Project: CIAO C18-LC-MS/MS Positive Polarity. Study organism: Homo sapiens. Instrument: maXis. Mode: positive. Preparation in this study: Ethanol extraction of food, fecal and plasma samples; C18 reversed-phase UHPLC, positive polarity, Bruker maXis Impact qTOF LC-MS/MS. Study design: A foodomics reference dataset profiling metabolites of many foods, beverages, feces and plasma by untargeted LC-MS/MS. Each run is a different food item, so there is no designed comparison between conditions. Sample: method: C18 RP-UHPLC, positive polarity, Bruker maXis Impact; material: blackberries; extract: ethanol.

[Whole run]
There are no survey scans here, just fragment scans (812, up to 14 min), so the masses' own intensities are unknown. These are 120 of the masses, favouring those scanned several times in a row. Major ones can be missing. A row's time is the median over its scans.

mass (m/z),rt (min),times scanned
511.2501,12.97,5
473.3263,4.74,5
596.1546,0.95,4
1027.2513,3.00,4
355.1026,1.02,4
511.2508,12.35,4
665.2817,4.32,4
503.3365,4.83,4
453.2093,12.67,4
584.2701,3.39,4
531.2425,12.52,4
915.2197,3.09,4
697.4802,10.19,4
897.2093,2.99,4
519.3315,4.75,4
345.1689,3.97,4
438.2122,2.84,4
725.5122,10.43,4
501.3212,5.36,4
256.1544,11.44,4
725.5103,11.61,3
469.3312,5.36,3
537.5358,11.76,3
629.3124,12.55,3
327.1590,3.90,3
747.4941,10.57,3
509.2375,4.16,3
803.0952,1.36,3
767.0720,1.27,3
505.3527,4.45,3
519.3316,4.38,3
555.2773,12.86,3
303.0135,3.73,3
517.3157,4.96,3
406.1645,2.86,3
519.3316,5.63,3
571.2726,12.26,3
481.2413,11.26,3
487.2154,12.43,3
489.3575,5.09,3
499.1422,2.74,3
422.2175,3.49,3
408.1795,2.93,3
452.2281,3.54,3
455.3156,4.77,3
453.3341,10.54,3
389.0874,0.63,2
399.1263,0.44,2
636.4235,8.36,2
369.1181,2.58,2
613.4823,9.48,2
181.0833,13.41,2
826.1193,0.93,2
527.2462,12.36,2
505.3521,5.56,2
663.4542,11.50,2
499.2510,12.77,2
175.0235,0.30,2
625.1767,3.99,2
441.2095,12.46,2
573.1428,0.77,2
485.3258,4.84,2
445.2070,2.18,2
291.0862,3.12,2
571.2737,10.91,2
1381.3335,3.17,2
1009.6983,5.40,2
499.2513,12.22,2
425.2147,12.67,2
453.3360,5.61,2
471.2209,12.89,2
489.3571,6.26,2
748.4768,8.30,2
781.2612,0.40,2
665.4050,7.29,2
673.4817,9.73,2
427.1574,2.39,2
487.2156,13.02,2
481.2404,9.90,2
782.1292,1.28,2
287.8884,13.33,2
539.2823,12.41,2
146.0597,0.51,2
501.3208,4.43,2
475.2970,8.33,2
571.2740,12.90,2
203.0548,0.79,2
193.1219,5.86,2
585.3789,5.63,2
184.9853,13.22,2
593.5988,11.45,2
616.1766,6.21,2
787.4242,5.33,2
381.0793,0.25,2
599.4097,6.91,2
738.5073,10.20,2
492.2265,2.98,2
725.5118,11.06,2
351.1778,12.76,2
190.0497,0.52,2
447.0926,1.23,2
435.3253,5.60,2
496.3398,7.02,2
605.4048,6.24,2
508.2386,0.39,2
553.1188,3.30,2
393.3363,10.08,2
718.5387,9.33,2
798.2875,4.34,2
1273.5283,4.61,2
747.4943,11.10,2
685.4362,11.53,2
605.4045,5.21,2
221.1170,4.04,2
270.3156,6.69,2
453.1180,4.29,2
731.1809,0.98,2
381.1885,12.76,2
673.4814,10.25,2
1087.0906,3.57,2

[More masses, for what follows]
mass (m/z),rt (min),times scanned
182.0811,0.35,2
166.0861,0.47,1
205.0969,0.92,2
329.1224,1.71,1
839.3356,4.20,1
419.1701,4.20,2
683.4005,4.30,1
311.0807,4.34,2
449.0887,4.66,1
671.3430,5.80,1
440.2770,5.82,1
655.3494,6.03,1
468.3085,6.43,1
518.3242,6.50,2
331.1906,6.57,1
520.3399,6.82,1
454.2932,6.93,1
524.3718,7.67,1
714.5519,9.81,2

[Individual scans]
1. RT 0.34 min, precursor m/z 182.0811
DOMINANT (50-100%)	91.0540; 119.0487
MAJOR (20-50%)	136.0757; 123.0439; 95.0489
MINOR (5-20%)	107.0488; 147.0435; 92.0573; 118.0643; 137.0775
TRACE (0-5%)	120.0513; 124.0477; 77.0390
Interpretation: [M+H]+ of Tyrosine (C9H11NO3); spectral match. NC(Cc1ccc(O)cc1)C(=O)O.
Peaks: 147.0435: C9H7O2+ (loss of H2O + NH3); 136.0757: C8H10NO+ tyrosine immonium; 119.0487: C8H7O+ (loss of CH5NO2); 118.0643: C8H8N+ (loss of CH2O2 + H2O); 107.0488: C7H7O+ hydroxybenzyl; 95.0489: C6H7O+ (piece *c1ccc(O)cc1); 91.0540: C7H7+ benzyl/tropylium; 77.0390: C6H5+ phenyl

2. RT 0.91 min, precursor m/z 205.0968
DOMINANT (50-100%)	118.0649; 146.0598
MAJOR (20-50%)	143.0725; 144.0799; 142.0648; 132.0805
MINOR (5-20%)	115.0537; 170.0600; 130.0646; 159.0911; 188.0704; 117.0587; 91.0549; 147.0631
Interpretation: Level 2: Tryptophan | C11H12N2O2 | [M+H]+ | NC(Cc1c[nH]c2ccccc12)C(=O)O.
Peaks: 188.0704: C11H10NO2+ (loss of NH3); 170.0600: C11H8NO+ (loss of H2O + NH3); 159.0911: C10H11N2+ tryptophan immonium; 146.0598: C9H8NO+ (loss of C2H5NO); 144.0799: C10H10N+ (loss of CH3NO2); 143.0725: C10H9N+•; 142.0648: C10H8N+ (loss of CH5NO2); 132.0805: C9H10N+ (piece *Cc1c[nH]c2ccccc12); 130.0646: C9H8N+ indolylmethyl (quinolinium); 118.0649: C8H8N+ (piece *c1c[nH]c2ccccc12); 115.0537: C9H7+ (loss of C2H6N2O2); 91.0549: C7H7+

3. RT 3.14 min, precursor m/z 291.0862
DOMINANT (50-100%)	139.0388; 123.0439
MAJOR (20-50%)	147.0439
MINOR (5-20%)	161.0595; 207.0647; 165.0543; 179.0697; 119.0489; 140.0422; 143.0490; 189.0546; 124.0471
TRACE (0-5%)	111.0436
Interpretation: Neutral formula C15H14O6 ([M+H]+); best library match epicatechin, SMILES OC1Cc2c(O)cc(O)cc2OC1c1ccc(O)c(O)c1. Could also be 3`,4,4`,5,7-Pentahydroxyflavan (Oc1cc(O)c2c(c1)OC(c1ccc(O)c(O)c1)CC2O).
Peaks: 207.0647: C11H11O4+ (loss of C4H4O2); 189.0546: C11H9O3+; 179.0697: C10H11O3+; 165.0543: C9H9O3+; 161.0595: C10H9O2+; 147.0439: C9H7O2+; 143.0490: C10H7O+; 139.0388: C7H7O3+; 119.0489: C8H7O+; 111.0436: C6H7O2+

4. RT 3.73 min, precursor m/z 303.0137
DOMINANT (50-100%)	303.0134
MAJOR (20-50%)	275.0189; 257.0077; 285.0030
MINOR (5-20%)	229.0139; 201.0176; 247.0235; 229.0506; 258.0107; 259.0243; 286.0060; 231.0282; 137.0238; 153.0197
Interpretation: [M+H]+, C14H6O8, O=c1oc2c(O)c(O)cc3c(=O)oc4c(O)c(O)cc1c4c23, Ellagic acid [level 2]. Class: Phenylpropanoids and polyketides > Tannins.
Peaks: 303.0134: C14H7O8+ precursor; 275.0189: C13H7O7+ (loss of CO); 247.0235: C12H7O6+ (loss of C2O2); 231.0282: C12H7O5+ (loss of C2O3)

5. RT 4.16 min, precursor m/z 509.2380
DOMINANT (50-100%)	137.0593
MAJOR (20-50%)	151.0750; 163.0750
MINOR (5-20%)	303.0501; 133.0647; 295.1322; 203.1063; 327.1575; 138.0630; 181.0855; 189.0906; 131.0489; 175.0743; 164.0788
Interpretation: Tentatively COc1cc(CC(CO)C(COC2OC(C)C(O)C(O)C2O)Cc2ccc(O)c(OC)c2)ccc1O or a related isomer (C26H36O10, [M+H]+).
Peaks: 327.1575: C20H23O4+; 203.1063: C13H15O2+; 189.0906: C12H13O2+; 181.0855: C10H13O3+; 175.0743: C11H11O2+; 163.0750: C10H11O2+; 151.0750: C9H11O2+; 137.0593: C8H9O2+; 133.0647: C9H9O+; 131.0489: C9H7O+
Ranked candidates for C26H36O10 [M+H]+: COc1cc(CC(CO)C(COC2OC(C)C(O)C(O)C2O)Cc2ccc(O)c(OC)c2)ccc1O, p=29%; COc1cc(CC(CO)C(COC2OC(CO)C(O)CC2O)Cc2ccc(O)c(OC)c2)ccc1O, p=3%; not listed, p=68%

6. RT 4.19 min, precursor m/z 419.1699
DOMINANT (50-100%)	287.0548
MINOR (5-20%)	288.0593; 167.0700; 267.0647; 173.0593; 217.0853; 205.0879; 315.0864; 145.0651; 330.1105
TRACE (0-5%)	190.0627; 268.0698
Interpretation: [M+H]+ of C22H26O8; best candidate, uncertain: syringaresinol, COc1cc(C2OCC3C(c4cc(OC)c(O)c(OC)c4)OCC23)cc(OC)c1O. Class: Furanoid lignans.
Peaks: 315.0864: C17H15O6+; 287.0548: C15H11O6+; 217.0853: C13H13O3+; 173.0593: C11H9O2+; 167.0700: C9H11O3+; 145.0651: C10H9O+
Ranked candidates for C22H26O8 [M+H]+: syringaresinol, COc1cc(C2OCC3C(c4cc(OC)c(O)c(OC)c4)OCC23)cc(OC)c1O, p=63%; COc1cc(O)cc(OC)c1C1OCC2C(c3c(OC)cc(O)cc3OC)OCC12, p=3%; COc1cc(C2OCC3C(c4cc(CO)c(O)c(CO)c4)OCC23)cc(OC)c1O, p=3%; not listed, p=31%

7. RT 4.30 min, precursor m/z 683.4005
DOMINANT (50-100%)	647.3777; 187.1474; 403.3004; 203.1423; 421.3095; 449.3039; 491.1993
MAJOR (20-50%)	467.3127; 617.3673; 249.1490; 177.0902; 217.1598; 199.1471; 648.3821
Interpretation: Likely CC1(C)CCC2(C(=O)OC3OC(CO)C(O)C(O)C3O)CCC3(C)C(=CCC4C5(C)CC(O)C(O)C(C)(CO)C5C(O)CC43C)C2C1O or a close isomer (C36H58O12, [M+H]+).
Peaks: 647.3777: C36H55O10+ (loss of 2 H2O); 617.3673: C35H53O9+; 249.1490: C15H21O3+; 203.1423: C14H19O+; 199.1471: C15H19+; 187.1474: C14H19+; 177.0902: C11H13O2+

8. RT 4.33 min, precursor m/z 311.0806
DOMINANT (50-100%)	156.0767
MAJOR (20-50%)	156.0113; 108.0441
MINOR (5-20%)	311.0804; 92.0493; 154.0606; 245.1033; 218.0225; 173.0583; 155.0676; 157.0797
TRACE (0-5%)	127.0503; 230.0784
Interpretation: [M+H]+ of C12H14N4O4S, probably Sulfadimethoxine, COc1cc(NS(=O)(=O)c2ccc(N)cc2)nc(OC)n1. Class: Benzene and substituted derivatives.
Peaks: 311.0804: C12H15N4O4S+ precursor; 245.1033: C12H13N4O2+ (loss of H2O2S); 218.0225: C6H8N3O4S+ (piece *S(=O)(=O)Nc1cc(OC)nc(OC)n1); 156.0767: C6H10N3O2+ (piece *Nc1cc(OC)nc(OC)n1); 156.0113: C6H6NO2S+ (piece *S(=O)(=O)c1ccc(N)cc1); 154.0606: C6H8N3O2+ (piece *Nc1cc(OC)nc(OC)n1); 127.0503: C5H7N2O2+; 108.0441: C6H6NO+; 92.0493: C6H6N+ (piece *c1ccc(N)cc1)
Ranked candidates for C12H14N4O4S [M+H]+: Sulfadimethoxine, COc1cc(NS(=O)(=O)c2ccc(N)cc2)nc(OC)n1, p=79%; sulphamoprine, COc1cc(OC)nc(NS(=O)(=O)c2ccc(N)cc2)n1, p=9%; Sulfadoxine, COc1ncnc(NS(=O)(=O)c2ccc(N)cc2)c1OC, p=5%; not listed, p=7%

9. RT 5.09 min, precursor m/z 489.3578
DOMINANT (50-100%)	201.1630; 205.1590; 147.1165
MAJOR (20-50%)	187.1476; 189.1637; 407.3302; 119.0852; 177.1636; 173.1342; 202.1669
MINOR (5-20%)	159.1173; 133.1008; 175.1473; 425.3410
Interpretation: Level 2: euscaphic acid | C30H48O5 | [M+H]+ | CC1CCC2(C(=O)O)CCC3(C)C(=CCC4C5(C)CC(O)C(O)C(C)(C)C5CCC43C)C2C1(C)O.
Peaks: 425.3410: C29H45O2+ (loss of CH2O2 + H2O); 407.3302: C29H43O+; 205.1590: C14H21O+; 201.1630: C15H21+; 189.1637: C14H21+; 187.1476: C14H19+; 177.1636: C13H21+; 175.1473: C13H19+; 159.1173: C12H15+; 147.1165: C11H15+; 133.1008: C10H13+; 119.0852: C9H11+

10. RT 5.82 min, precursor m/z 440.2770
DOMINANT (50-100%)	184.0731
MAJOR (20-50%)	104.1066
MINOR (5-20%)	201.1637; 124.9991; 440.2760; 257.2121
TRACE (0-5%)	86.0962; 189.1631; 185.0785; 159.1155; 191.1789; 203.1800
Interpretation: LPC 12:0, C20H42NO7P, [M+H]+; lysophosphatidylcholine by its class-specific fragments.
Peaks: 440.2760: C20H43NO7P+ precursor; 201.1637: C15H21+; 189.1631: C14H21+; 184.0731: C5H15NO4P+; 124.9991: C2H6O4P+; 104.1066: C5H14NO+; 86.0962: C5H12N+

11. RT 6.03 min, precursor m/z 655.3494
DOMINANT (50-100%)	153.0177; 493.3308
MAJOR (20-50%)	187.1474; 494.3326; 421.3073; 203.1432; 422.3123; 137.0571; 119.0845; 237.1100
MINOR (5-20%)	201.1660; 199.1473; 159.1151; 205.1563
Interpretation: Tentatively CC1(C)CCC2(C(=O)O)CCC3(C)C(=CCC4C5(C)CC(O)C(OC(=O)c6cc(O)c(O)c(O)c6)C(C)(C=O)C5CCC43C)C2C1O or a related isomer (C37H50O10, [M+H]+).
Peaks: 493.3308: C32H45O4+; 203.1432: C14H19O+; 199.1473: C15H19+; 187.1474: C14H19+; 153.0177: C7H5O4+; 119.0845: C9H11+
Ranked candidates for C37H50O10 [M+H]+: CC1(C)CCC2(C(=O)O)CCC3(C)C(=CCC4C5(C)CC(O)C(OC(=O)c6cc(O)c(O)c(O)c6)C(C)(C=O)C5CCC43C)C2C1O, p=14%; not listed, p=86%

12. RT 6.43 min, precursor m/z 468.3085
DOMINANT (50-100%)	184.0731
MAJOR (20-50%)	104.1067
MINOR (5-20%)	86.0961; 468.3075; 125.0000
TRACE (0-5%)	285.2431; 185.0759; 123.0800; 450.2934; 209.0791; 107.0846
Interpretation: Fragments are those of a lysophosphatidylcholine. Mass fits LPC 14:0, C22H46NO7P, as [M+H]+.
Peaks: 468.3075: C22H47NO7P+ precursor; 184.0731: C5H15NO4P+; 125.0000: C2H6O4P+; 104.1067: C5H14NO+; 86.0961: C5H12N+

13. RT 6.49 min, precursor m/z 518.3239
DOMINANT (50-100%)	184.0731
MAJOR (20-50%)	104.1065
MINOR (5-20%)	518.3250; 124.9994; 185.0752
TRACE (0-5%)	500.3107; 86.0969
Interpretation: Lipid: LPC 18:3 (C26H48NO7P, [M+H]+). Double-bond position and branching are not determined.
Peaks: 518.3250: C26H49NO7P+ precursor; 500.3107: C26H47NO6P+ (loss of H2O); 184.0731: C5H15NO4P+; 124.9994: C2H6O4P+; 104.1065: C5H14NO+

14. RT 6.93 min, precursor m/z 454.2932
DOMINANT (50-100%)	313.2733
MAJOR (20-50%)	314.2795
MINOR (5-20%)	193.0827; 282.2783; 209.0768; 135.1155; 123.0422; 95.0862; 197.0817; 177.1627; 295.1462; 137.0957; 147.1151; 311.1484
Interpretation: Level 3: LPE 16:0 | C21H44NO7P | [M+H]+.
Peaks: 313.2733: C19H37O3+; 282.2783: C18H36NO+; 177.1627: C13H21+; 137.0957: C9H13O+; 95.0862: C7H11+

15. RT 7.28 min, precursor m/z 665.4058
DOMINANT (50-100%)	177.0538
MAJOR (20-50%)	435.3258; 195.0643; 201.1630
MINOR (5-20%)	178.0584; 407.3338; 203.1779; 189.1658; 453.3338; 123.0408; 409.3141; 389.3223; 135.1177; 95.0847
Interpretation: Tentatively 3-O-trans-Feruloyleuscaphic acid, COc1cc(C=CC(=O)OC2C(O)CC3(C)C(CCC4(C)C3CC=C3C5C(C(=O)O)(CCC(C)C5(C)O)CCC34C)C2(C)C)ccc1O or a related isomer (C40H56O8, [M+H]+). Class: Prenol lipids.
Peaks: 453.3338: C30H45O3+; 435.3258: C30H43O2+; 409.3141: C21H45O7+; 201.1630: C15H21+; 195.0643: C10H11O4+; 177.0538: C10H9O3+; 95.0847: C7H11+
Ranked candidates for C40H56O8 [M+H]+: 3-O-trans-Feruloyleuscaphic acid, COc1cc(C=CC(=O)OC2C(O)CC3(C)C(CCC4(C)C3CC=C3C5C(C(=O)O)(CCC(C)C5(C)O)CCC34C)C2(C)C)ccc1O, p=14%; COc1cc(C=CC(=O)OCC2(C)C(O)CCC3(C)C2CCC2(C)C3CC=C3C4C(C(=O)O)(CCC(C)C4(C)O)CCC32C)ccc1O, p=13%; not listed, p=73%

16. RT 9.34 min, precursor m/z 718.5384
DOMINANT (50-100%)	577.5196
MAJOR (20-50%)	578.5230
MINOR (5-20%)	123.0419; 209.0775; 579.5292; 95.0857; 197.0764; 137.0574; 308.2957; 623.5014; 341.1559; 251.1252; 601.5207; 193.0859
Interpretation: phosphatidylethanolamine; PE 34:1; C39H76NO8P; [M+H]+.
Peaks: 623.5014: C34H72O7P+ (loss of C5H5NO); 577.5196: C37H69O4+; 193.0859: C11H13O3+; 95.0857: C7H11+

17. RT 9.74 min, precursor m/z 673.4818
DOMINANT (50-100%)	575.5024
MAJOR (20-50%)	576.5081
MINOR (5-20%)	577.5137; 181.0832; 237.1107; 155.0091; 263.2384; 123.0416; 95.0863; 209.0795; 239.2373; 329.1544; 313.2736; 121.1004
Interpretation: Likely the lipid PA 34:2 (C37H69O8P, [M+H]+).
Peaks: 575.5024: C37H67O4+ (loss of H3PO4); 313.2736: C19H37O3+; 239.2373: C16H31O+; 237.1107: C13H17O4+; 209.0795: C11H13O4+; 155.0091: C3H8O5P+; 121.1004: C9H13+

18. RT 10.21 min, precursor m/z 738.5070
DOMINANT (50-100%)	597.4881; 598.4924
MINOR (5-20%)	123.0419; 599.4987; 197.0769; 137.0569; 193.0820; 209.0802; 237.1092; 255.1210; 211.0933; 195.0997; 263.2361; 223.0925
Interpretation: Lipid: PE 36:5 (C41H72NO8P, [M+H]+). Only the total of carbons and double bonds is known.
Peaks: 598.4924: C35H69NO4P+; 597.4881: C39H65O4+; 263.2361: C18H31O+; 209.0802: C11H13O4+

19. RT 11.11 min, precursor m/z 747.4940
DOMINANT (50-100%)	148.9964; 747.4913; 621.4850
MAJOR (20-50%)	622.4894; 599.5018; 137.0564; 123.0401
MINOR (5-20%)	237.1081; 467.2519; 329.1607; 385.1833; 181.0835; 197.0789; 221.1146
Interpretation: Likely CCCCCC=CCC=CCCCCCCCC(=O)OCC(COP(=O)(O)OCC)OC(=O)CCCCCCCC=CCC=CCCCCC or a close isomer (C41H73O8P, [M+Na]+). Class: Glycerophospholipids.
Peaks: 747.4913: C41H73NaO8P+ precursor; 467.2519: C23H41NaO6P+; 221.1146: C11H18NaO3+; 197.0789: C8H14NaO4+; 181.0835: C8H14NaO3+; 148.9964: C2H7NaO4P+; 137.0564: C6H10NaO2+
Ranked candidates for C41H73O8P [M+Na]+: CCCCCC=CCC=CCCCCCCCC(=O)OCC(COP(=O)(O)OCC)OC(=O)CCCCCCCC=CCC=CCCCCC, p=16%; CCCC=CCC=CCCCCCCCC(=O)OCC(COP(=O)(O)OCC)OC(=O)CCCCCCCCCC=CCC=CCCCCC, p=7%; CCCCC=CCC=CCCCCCCCC(=O)OCC(COP(=O)(O)OCC)OC(=O)CCCCCCCC=CCC=CCCCCCC, p=3%; not listed, p=74%

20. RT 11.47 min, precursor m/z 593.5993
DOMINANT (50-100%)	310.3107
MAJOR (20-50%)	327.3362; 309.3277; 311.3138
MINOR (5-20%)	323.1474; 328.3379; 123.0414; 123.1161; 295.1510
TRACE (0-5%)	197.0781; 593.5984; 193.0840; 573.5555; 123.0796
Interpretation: Tentatively CCCCCCCCCCCCCCCCCC(=O)NCCNC(=O)CCCCCCCCCCCCCCCCC or a related isomer (C38H76N2O2, [M+H]+).
Peaks: 593.5984: C38H77N2O2+ precursor; 327.3362: C20H43N2O+; 310.3107: C20H40NO+; 123.1161: C9H15+

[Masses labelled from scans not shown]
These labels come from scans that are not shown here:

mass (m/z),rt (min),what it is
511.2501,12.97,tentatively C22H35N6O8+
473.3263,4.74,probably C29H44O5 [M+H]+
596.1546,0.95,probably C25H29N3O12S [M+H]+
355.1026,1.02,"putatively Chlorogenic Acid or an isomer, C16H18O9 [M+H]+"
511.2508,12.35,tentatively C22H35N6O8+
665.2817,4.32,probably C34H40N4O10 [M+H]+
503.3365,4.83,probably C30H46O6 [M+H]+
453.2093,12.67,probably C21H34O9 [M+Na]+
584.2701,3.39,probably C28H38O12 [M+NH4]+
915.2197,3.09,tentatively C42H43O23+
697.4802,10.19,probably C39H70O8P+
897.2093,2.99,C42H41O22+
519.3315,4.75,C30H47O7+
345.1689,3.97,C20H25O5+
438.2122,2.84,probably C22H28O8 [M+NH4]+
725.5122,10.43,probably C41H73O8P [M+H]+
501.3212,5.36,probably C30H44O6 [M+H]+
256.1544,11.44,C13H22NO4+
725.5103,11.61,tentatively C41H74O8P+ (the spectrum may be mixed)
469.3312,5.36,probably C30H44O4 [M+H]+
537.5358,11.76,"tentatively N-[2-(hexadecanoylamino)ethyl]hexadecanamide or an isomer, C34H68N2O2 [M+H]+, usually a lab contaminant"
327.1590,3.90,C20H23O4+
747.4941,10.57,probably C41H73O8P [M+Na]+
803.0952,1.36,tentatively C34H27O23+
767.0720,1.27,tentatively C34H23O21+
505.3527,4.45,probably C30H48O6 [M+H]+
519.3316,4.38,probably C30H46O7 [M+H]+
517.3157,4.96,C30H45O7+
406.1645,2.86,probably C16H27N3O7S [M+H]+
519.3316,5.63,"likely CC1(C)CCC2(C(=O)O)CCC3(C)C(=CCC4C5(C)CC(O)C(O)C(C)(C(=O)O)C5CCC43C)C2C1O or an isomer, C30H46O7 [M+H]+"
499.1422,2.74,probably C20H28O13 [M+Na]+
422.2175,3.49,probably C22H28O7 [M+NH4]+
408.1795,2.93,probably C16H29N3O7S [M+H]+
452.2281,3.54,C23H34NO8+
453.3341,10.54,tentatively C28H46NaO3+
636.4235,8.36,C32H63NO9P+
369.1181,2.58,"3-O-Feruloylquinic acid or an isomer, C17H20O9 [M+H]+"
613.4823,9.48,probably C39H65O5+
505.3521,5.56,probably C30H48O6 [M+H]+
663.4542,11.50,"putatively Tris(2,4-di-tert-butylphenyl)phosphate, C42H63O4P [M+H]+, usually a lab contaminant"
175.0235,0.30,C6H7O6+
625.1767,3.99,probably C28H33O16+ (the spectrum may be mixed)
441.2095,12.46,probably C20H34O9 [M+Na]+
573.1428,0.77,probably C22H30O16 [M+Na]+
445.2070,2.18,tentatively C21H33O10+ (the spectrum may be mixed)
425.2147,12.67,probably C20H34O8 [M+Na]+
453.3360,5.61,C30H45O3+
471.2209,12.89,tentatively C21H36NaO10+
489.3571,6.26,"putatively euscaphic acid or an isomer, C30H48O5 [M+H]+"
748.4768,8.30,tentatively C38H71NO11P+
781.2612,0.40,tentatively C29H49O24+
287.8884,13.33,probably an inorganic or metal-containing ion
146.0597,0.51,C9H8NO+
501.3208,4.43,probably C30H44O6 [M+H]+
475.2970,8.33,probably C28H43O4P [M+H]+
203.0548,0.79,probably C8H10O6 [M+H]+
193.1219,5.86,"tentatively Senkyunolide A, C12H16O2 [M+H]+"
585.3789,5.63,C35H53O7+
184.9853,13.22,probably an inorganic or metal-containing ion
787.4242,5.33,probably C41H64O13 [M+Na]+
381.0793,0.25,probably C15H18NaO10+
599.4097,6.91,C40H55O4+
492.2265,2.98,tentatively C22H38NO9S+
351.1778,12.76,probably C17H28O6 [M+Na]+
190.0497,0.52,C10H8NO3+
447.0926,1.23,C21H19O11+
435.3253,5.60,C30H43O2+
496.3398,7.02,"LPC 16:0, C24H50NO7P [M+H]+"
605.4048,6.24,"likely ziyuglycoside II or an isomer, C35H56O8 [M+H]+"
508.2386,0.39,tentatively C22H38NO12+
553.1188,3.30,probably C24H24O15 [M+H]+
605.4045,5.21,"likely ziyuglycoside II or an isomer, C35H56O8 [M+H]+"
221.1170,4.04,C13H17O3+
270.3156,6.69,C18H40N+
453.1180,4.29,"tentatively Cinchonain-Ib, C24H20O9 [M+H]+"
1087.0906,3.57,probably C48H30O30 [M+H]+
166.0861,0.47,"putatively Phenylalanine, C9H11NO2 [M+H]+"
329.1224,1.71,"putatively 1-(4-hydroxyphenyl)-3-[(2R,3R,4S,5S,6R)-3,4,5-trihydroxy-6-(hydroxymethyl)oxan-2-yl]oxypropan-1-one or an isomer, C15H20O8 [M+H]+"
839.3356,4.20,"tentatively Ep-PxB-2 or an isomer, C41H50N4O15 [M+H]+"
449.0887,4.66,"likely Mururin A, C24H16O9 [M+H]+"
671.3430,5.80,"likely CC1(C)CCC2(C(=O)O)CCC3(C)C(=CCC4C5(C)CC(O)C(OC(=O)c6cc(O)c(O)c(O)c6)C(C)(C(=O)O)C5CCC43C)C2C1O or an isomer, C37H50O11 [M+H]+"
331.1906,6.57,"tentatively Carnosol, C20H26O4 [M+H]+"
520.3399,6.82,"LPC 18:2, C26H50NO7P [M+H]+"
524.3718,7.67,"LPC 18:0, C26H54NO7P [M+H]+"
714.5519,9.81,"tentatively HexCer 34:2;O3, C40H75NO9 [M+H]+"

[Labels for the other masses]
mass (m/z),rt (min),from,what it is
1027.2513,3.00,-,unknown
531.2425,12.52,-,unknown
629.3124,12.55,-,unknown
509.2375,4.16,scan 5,"tentatively COc1cc(CC(CO)C(COC2OC(C)C(O)C(O)C2O)Cc2ccc(O)c(OC)c2)ccc1O or an isomer, C26H36O10 [M+H]+"
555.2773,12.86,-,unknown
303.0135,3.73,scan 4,"putatively Ellagic acid, C14H6O8 [M+H]+"
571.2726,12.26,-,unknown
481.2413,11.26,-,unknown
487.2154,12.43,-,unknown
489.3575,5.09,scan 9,"putatively euscaphic acid, C30H48O5 [M+H]+"
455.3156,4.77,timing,probably [M+H-H2O]+ of the molecule that gives 473.3263 (C29H44O5)
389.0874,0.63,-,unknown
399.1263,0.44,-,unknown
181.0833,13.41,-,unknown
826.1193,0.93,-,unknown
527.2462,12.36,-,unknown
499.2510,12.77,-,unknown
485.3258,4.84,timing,probably [M+H-H2O]+ of the molecule that gives 503.3365 (C30H46O6)
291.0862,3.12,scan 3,"putatively epicatechin or an isomer, C15H14O6 [M+H]+"
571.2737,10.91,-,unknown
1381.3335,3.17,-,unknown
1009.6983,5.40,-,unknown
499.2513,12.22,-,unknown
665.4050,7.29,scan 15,"tentatively 3-O-trans-Feruloyleuscaphic acid or an isomer, C40H56O8 [M+H]+"
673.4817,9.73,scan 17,"likely PA 34:2, C37H69O8P [M+H]+"
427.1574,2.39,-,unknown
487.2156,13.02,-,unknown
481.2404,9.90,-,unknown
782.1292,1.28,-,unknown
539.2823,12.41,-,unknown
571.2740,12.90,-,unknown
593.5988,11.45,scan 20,"tentatively CCCCCCCCCCCCCCCCCC(=O)NCCNC(=O)CCCCCCCCCCCCCCCCC or an isomer, C38H76N2O2 [M+H]+, usually a lab contaminant"
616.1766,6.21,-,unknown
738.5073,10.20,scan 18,"PE 36:5, C41H72NO8P [M+H]+"
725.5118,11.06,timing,probably [M+H]+ of the molecule that gives 747.4943 (C41H73O8P)
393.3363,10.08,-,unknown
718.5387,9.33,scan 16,"PE 34:1, C39H76NO8P [M+H]+"
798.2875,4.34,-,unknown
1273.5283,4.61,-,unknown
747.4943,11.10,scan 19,"likely CCCCCC=CCC=CCCCCCCCC(=O)OCC(COP(=O)(O)OCC)OC(=O)CCCCCCCC=CCC=CCCCCC or an isomer, C41H73O8P [M+Na]+"
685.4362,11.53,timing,"probably [M+Na]+ of the molecule that gives 663.4542 (putatively Tris(2,4-di-tert-butylphenyl)phosphate), usually a lab contaminant"
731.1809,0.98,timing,probably [2M+Na]+ of the molecule that gives 355.1026 (putatively Chlorogenic Acid or an isomer)
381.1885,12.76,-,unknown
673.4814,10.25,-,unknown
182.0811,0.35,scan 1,"putatively Tyrosine, C9H11NO3 [M+H]+"
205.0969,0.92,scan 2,"putatively Tryptophan, C11H12N2O2 [M+H]+"
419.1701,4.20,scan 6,"tentatively syringaresinol, C22H26O8 [M+H]+"
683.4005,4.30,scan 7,"likely CC1(C)CCC2(C(=O)OC3OC(CO)C(O)C(O)C3O)CCC3(C)C(=CCC4C5(C)CC(O)C(O)C(C)(CO)C5C(O)CC43C)C2C1O or an isomer, C36H58O12 [M+H]+"
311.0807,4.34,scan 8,"likely Sulfadimethoxine, C12H14N4O4S [M+H]+, often an added standard"
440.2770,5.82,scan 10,"LPC 12:0, C20H42NO7P [M+H]+"
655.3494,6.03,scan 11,"tentatively CC1(C)CCC2(C(=O)O)CCC3(C)C(=CCC4C5(C)CC(O)C(OC(=O)c6cc(O)c(O)c(O)c6)C(C)(C=O)C5CCC43C)C2C1O or an isomer, C37H50O10 [M+H]+"
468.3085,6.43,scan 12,"LPC 14:0, C22H46NO7P [M+H]+"
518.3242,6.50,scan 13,"LPC 18:3, C26H48NO7P [M+H]+"
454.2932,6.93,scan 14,"LPE 16:0, C21H44NO7P [M+H]+"

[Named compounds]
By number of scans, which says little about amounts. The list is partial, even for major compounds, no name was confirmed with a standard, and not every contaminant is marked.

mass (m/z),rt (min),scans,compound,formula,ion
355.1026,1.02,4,putatively Chlorogenic Acid or an isomer,C16H18O9,[M+H]+
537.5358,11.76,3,"tentatively N-[2-(hexadecanoylamino)ethyl]hexadecanamide or an isomer, usually a lab contaminant",C34H68N2O2,[M+H]+
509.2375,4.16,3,tentatively COc1cc(CC(CO)C(COC2OC(C)C(O)C(O)C2O)Cc2ccc(O)c(OC)c2)ccc1O or an isomer,C26H36O10,[M+H]+
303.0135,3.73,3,putatively Ellagic acid,C14H6O8,[M+H]+
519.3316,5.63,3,likely CC1(C)CCC2(C(=O)O)CCC3(C)C(=CCC4C5(C)CC(O)C(O)C(C)(C(=O)O)C5CCC43C)C2C1O or an isomer,C30H46O7,[M+H]+
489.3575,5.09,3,putatively euscaphic acid,C30H48O5,[M+H]+
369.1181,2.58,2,3-O-Feruloylquinic acid or an isomer,C17H20O9,[M+H]+
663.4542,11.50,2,"putatively Tris(2,4-di-tert-butylphenyl)phosphate, usually a lab contaminant",C42H63O4P,[M+H]+
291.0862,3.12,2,putatively epicatechin or an isomer,C15H14O6,[M+H]+
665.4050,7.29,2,tentatively 3-O-trans-Feruloyleuscaphic acid or an isomer,C40H56O8,[M+H]+
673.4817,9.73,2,likely PA 34:2,C37H69O8P,[M+H]+
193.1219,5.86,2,tentatively Senkyunolide A,C12H16O2,[M+H]+
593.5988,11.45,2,"tentatively CCCCCCCCCCCCCCCCCC(=O)NCCNC(=O)CCCCCCCCCCCCCCCCC or an isomer, usually a lab contaminant",C38H76N2O2,[M+H]+
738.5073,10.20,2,PE 36:5,C41H72NO8P,[M+H]+
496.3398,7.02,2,LPC 16:0,C24H50NO7P,[M+H]+
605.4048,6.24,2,likely ziyuglycoside II or an isomer,C35H56O8,[M+H]+
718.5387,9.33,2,PE 34:1,C39H76NO8P,[M+H]+
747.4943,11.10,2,likely CCCCCC=CCC=CCCCCCCCC(=O)OCC(COP(=O)(O)OCC)OC(=O)CCCCCCCC=CCC=CCCCCC or an isomer,C41H73O8P,[M+Na]+
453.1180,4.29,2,tentatively Cinchonain-Ib,C24H20O9,[M+H]+
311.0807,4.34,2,"likely Sulfadimethoxine, often an added standard",C12H14N4O4S,[M+H]+
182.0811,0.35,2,putatively Tyrosine,C9H11NO3,[M+H]+
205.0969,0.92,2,putatively Tryptophan,C11H12N2O2,[M+H]+
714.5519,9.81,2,tentatively HexCer 34:2;O3,C40H75NO9,[M+H]+
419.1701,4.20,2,tentatively syringaresinol,C22H26O8,[M+H]+
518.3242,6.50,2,LPC 18:3,C26H48NO7P,[M+H]+
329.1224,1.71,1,"putatively 1-(4-hydroxyphenyl)-3-[(2R,3R,4S,5S,6R)-3,4,5-trihydroxy-6-(hydroxymethyl)oxan-2-yl]oxypropan-1-one or an isomer",C15H20O8,[M+H]+
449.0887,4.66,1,likely Mururin A,C24H16O9,[M+H]+
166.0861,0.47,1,putatively Phenylalanine,C9H11NO2,[M+H]+
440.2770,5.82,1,LPC 12:0,C20H42NO7P,[M+H]+
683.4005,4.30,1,likely CC1(C)CCC2(C(=O)OC3OC(CO)C(O)C(O)C3O)CCC3(C)C(=CCC4C5(C)CC(O)C(O)C(C)(CO)C5C(O)CC43C)C2C1O or an isomer,C36H58O12,[M+H]+
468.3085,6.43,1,LPC 14:0,C22H46NO7P,[M+H]+
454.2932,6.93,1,LPE 16:0,C21H44NO7P,[M+H]+
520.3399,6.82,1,LPC 18:2,C26H50NO7P,[M+H]+
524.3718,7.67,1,LPC 18:0,C26H54NO7P,[M+H]+
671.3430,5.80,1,likely CC1(C)CCC2(C(=O)O)CCC3(C)C(=CCC4C5(C)CC(O)C(OC(=O)c6cc(O)c(O)c(O)c6)C(C)(C(=O)O)C5CCC43C)C2C1O or an isomer,C37H50O11,[M+H]+
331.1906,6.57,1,tentatively Carnosol,C20H26O4,[M+H]+
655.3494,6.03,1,tentatively CC1(C)CCC2(C(=O)O)CCC3(C)C(=CCC4C5(C)CC(O)C(OC(=O)c6cc(O)c(O)c(O)c6)C(C)(C=O)C5CCC43C)C2C1O or an isomer,C37H50O10,[M+H]+
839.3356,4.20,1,tentatively Ep-PxB-2 or an isomer,C41H50N4O15,[M+H]+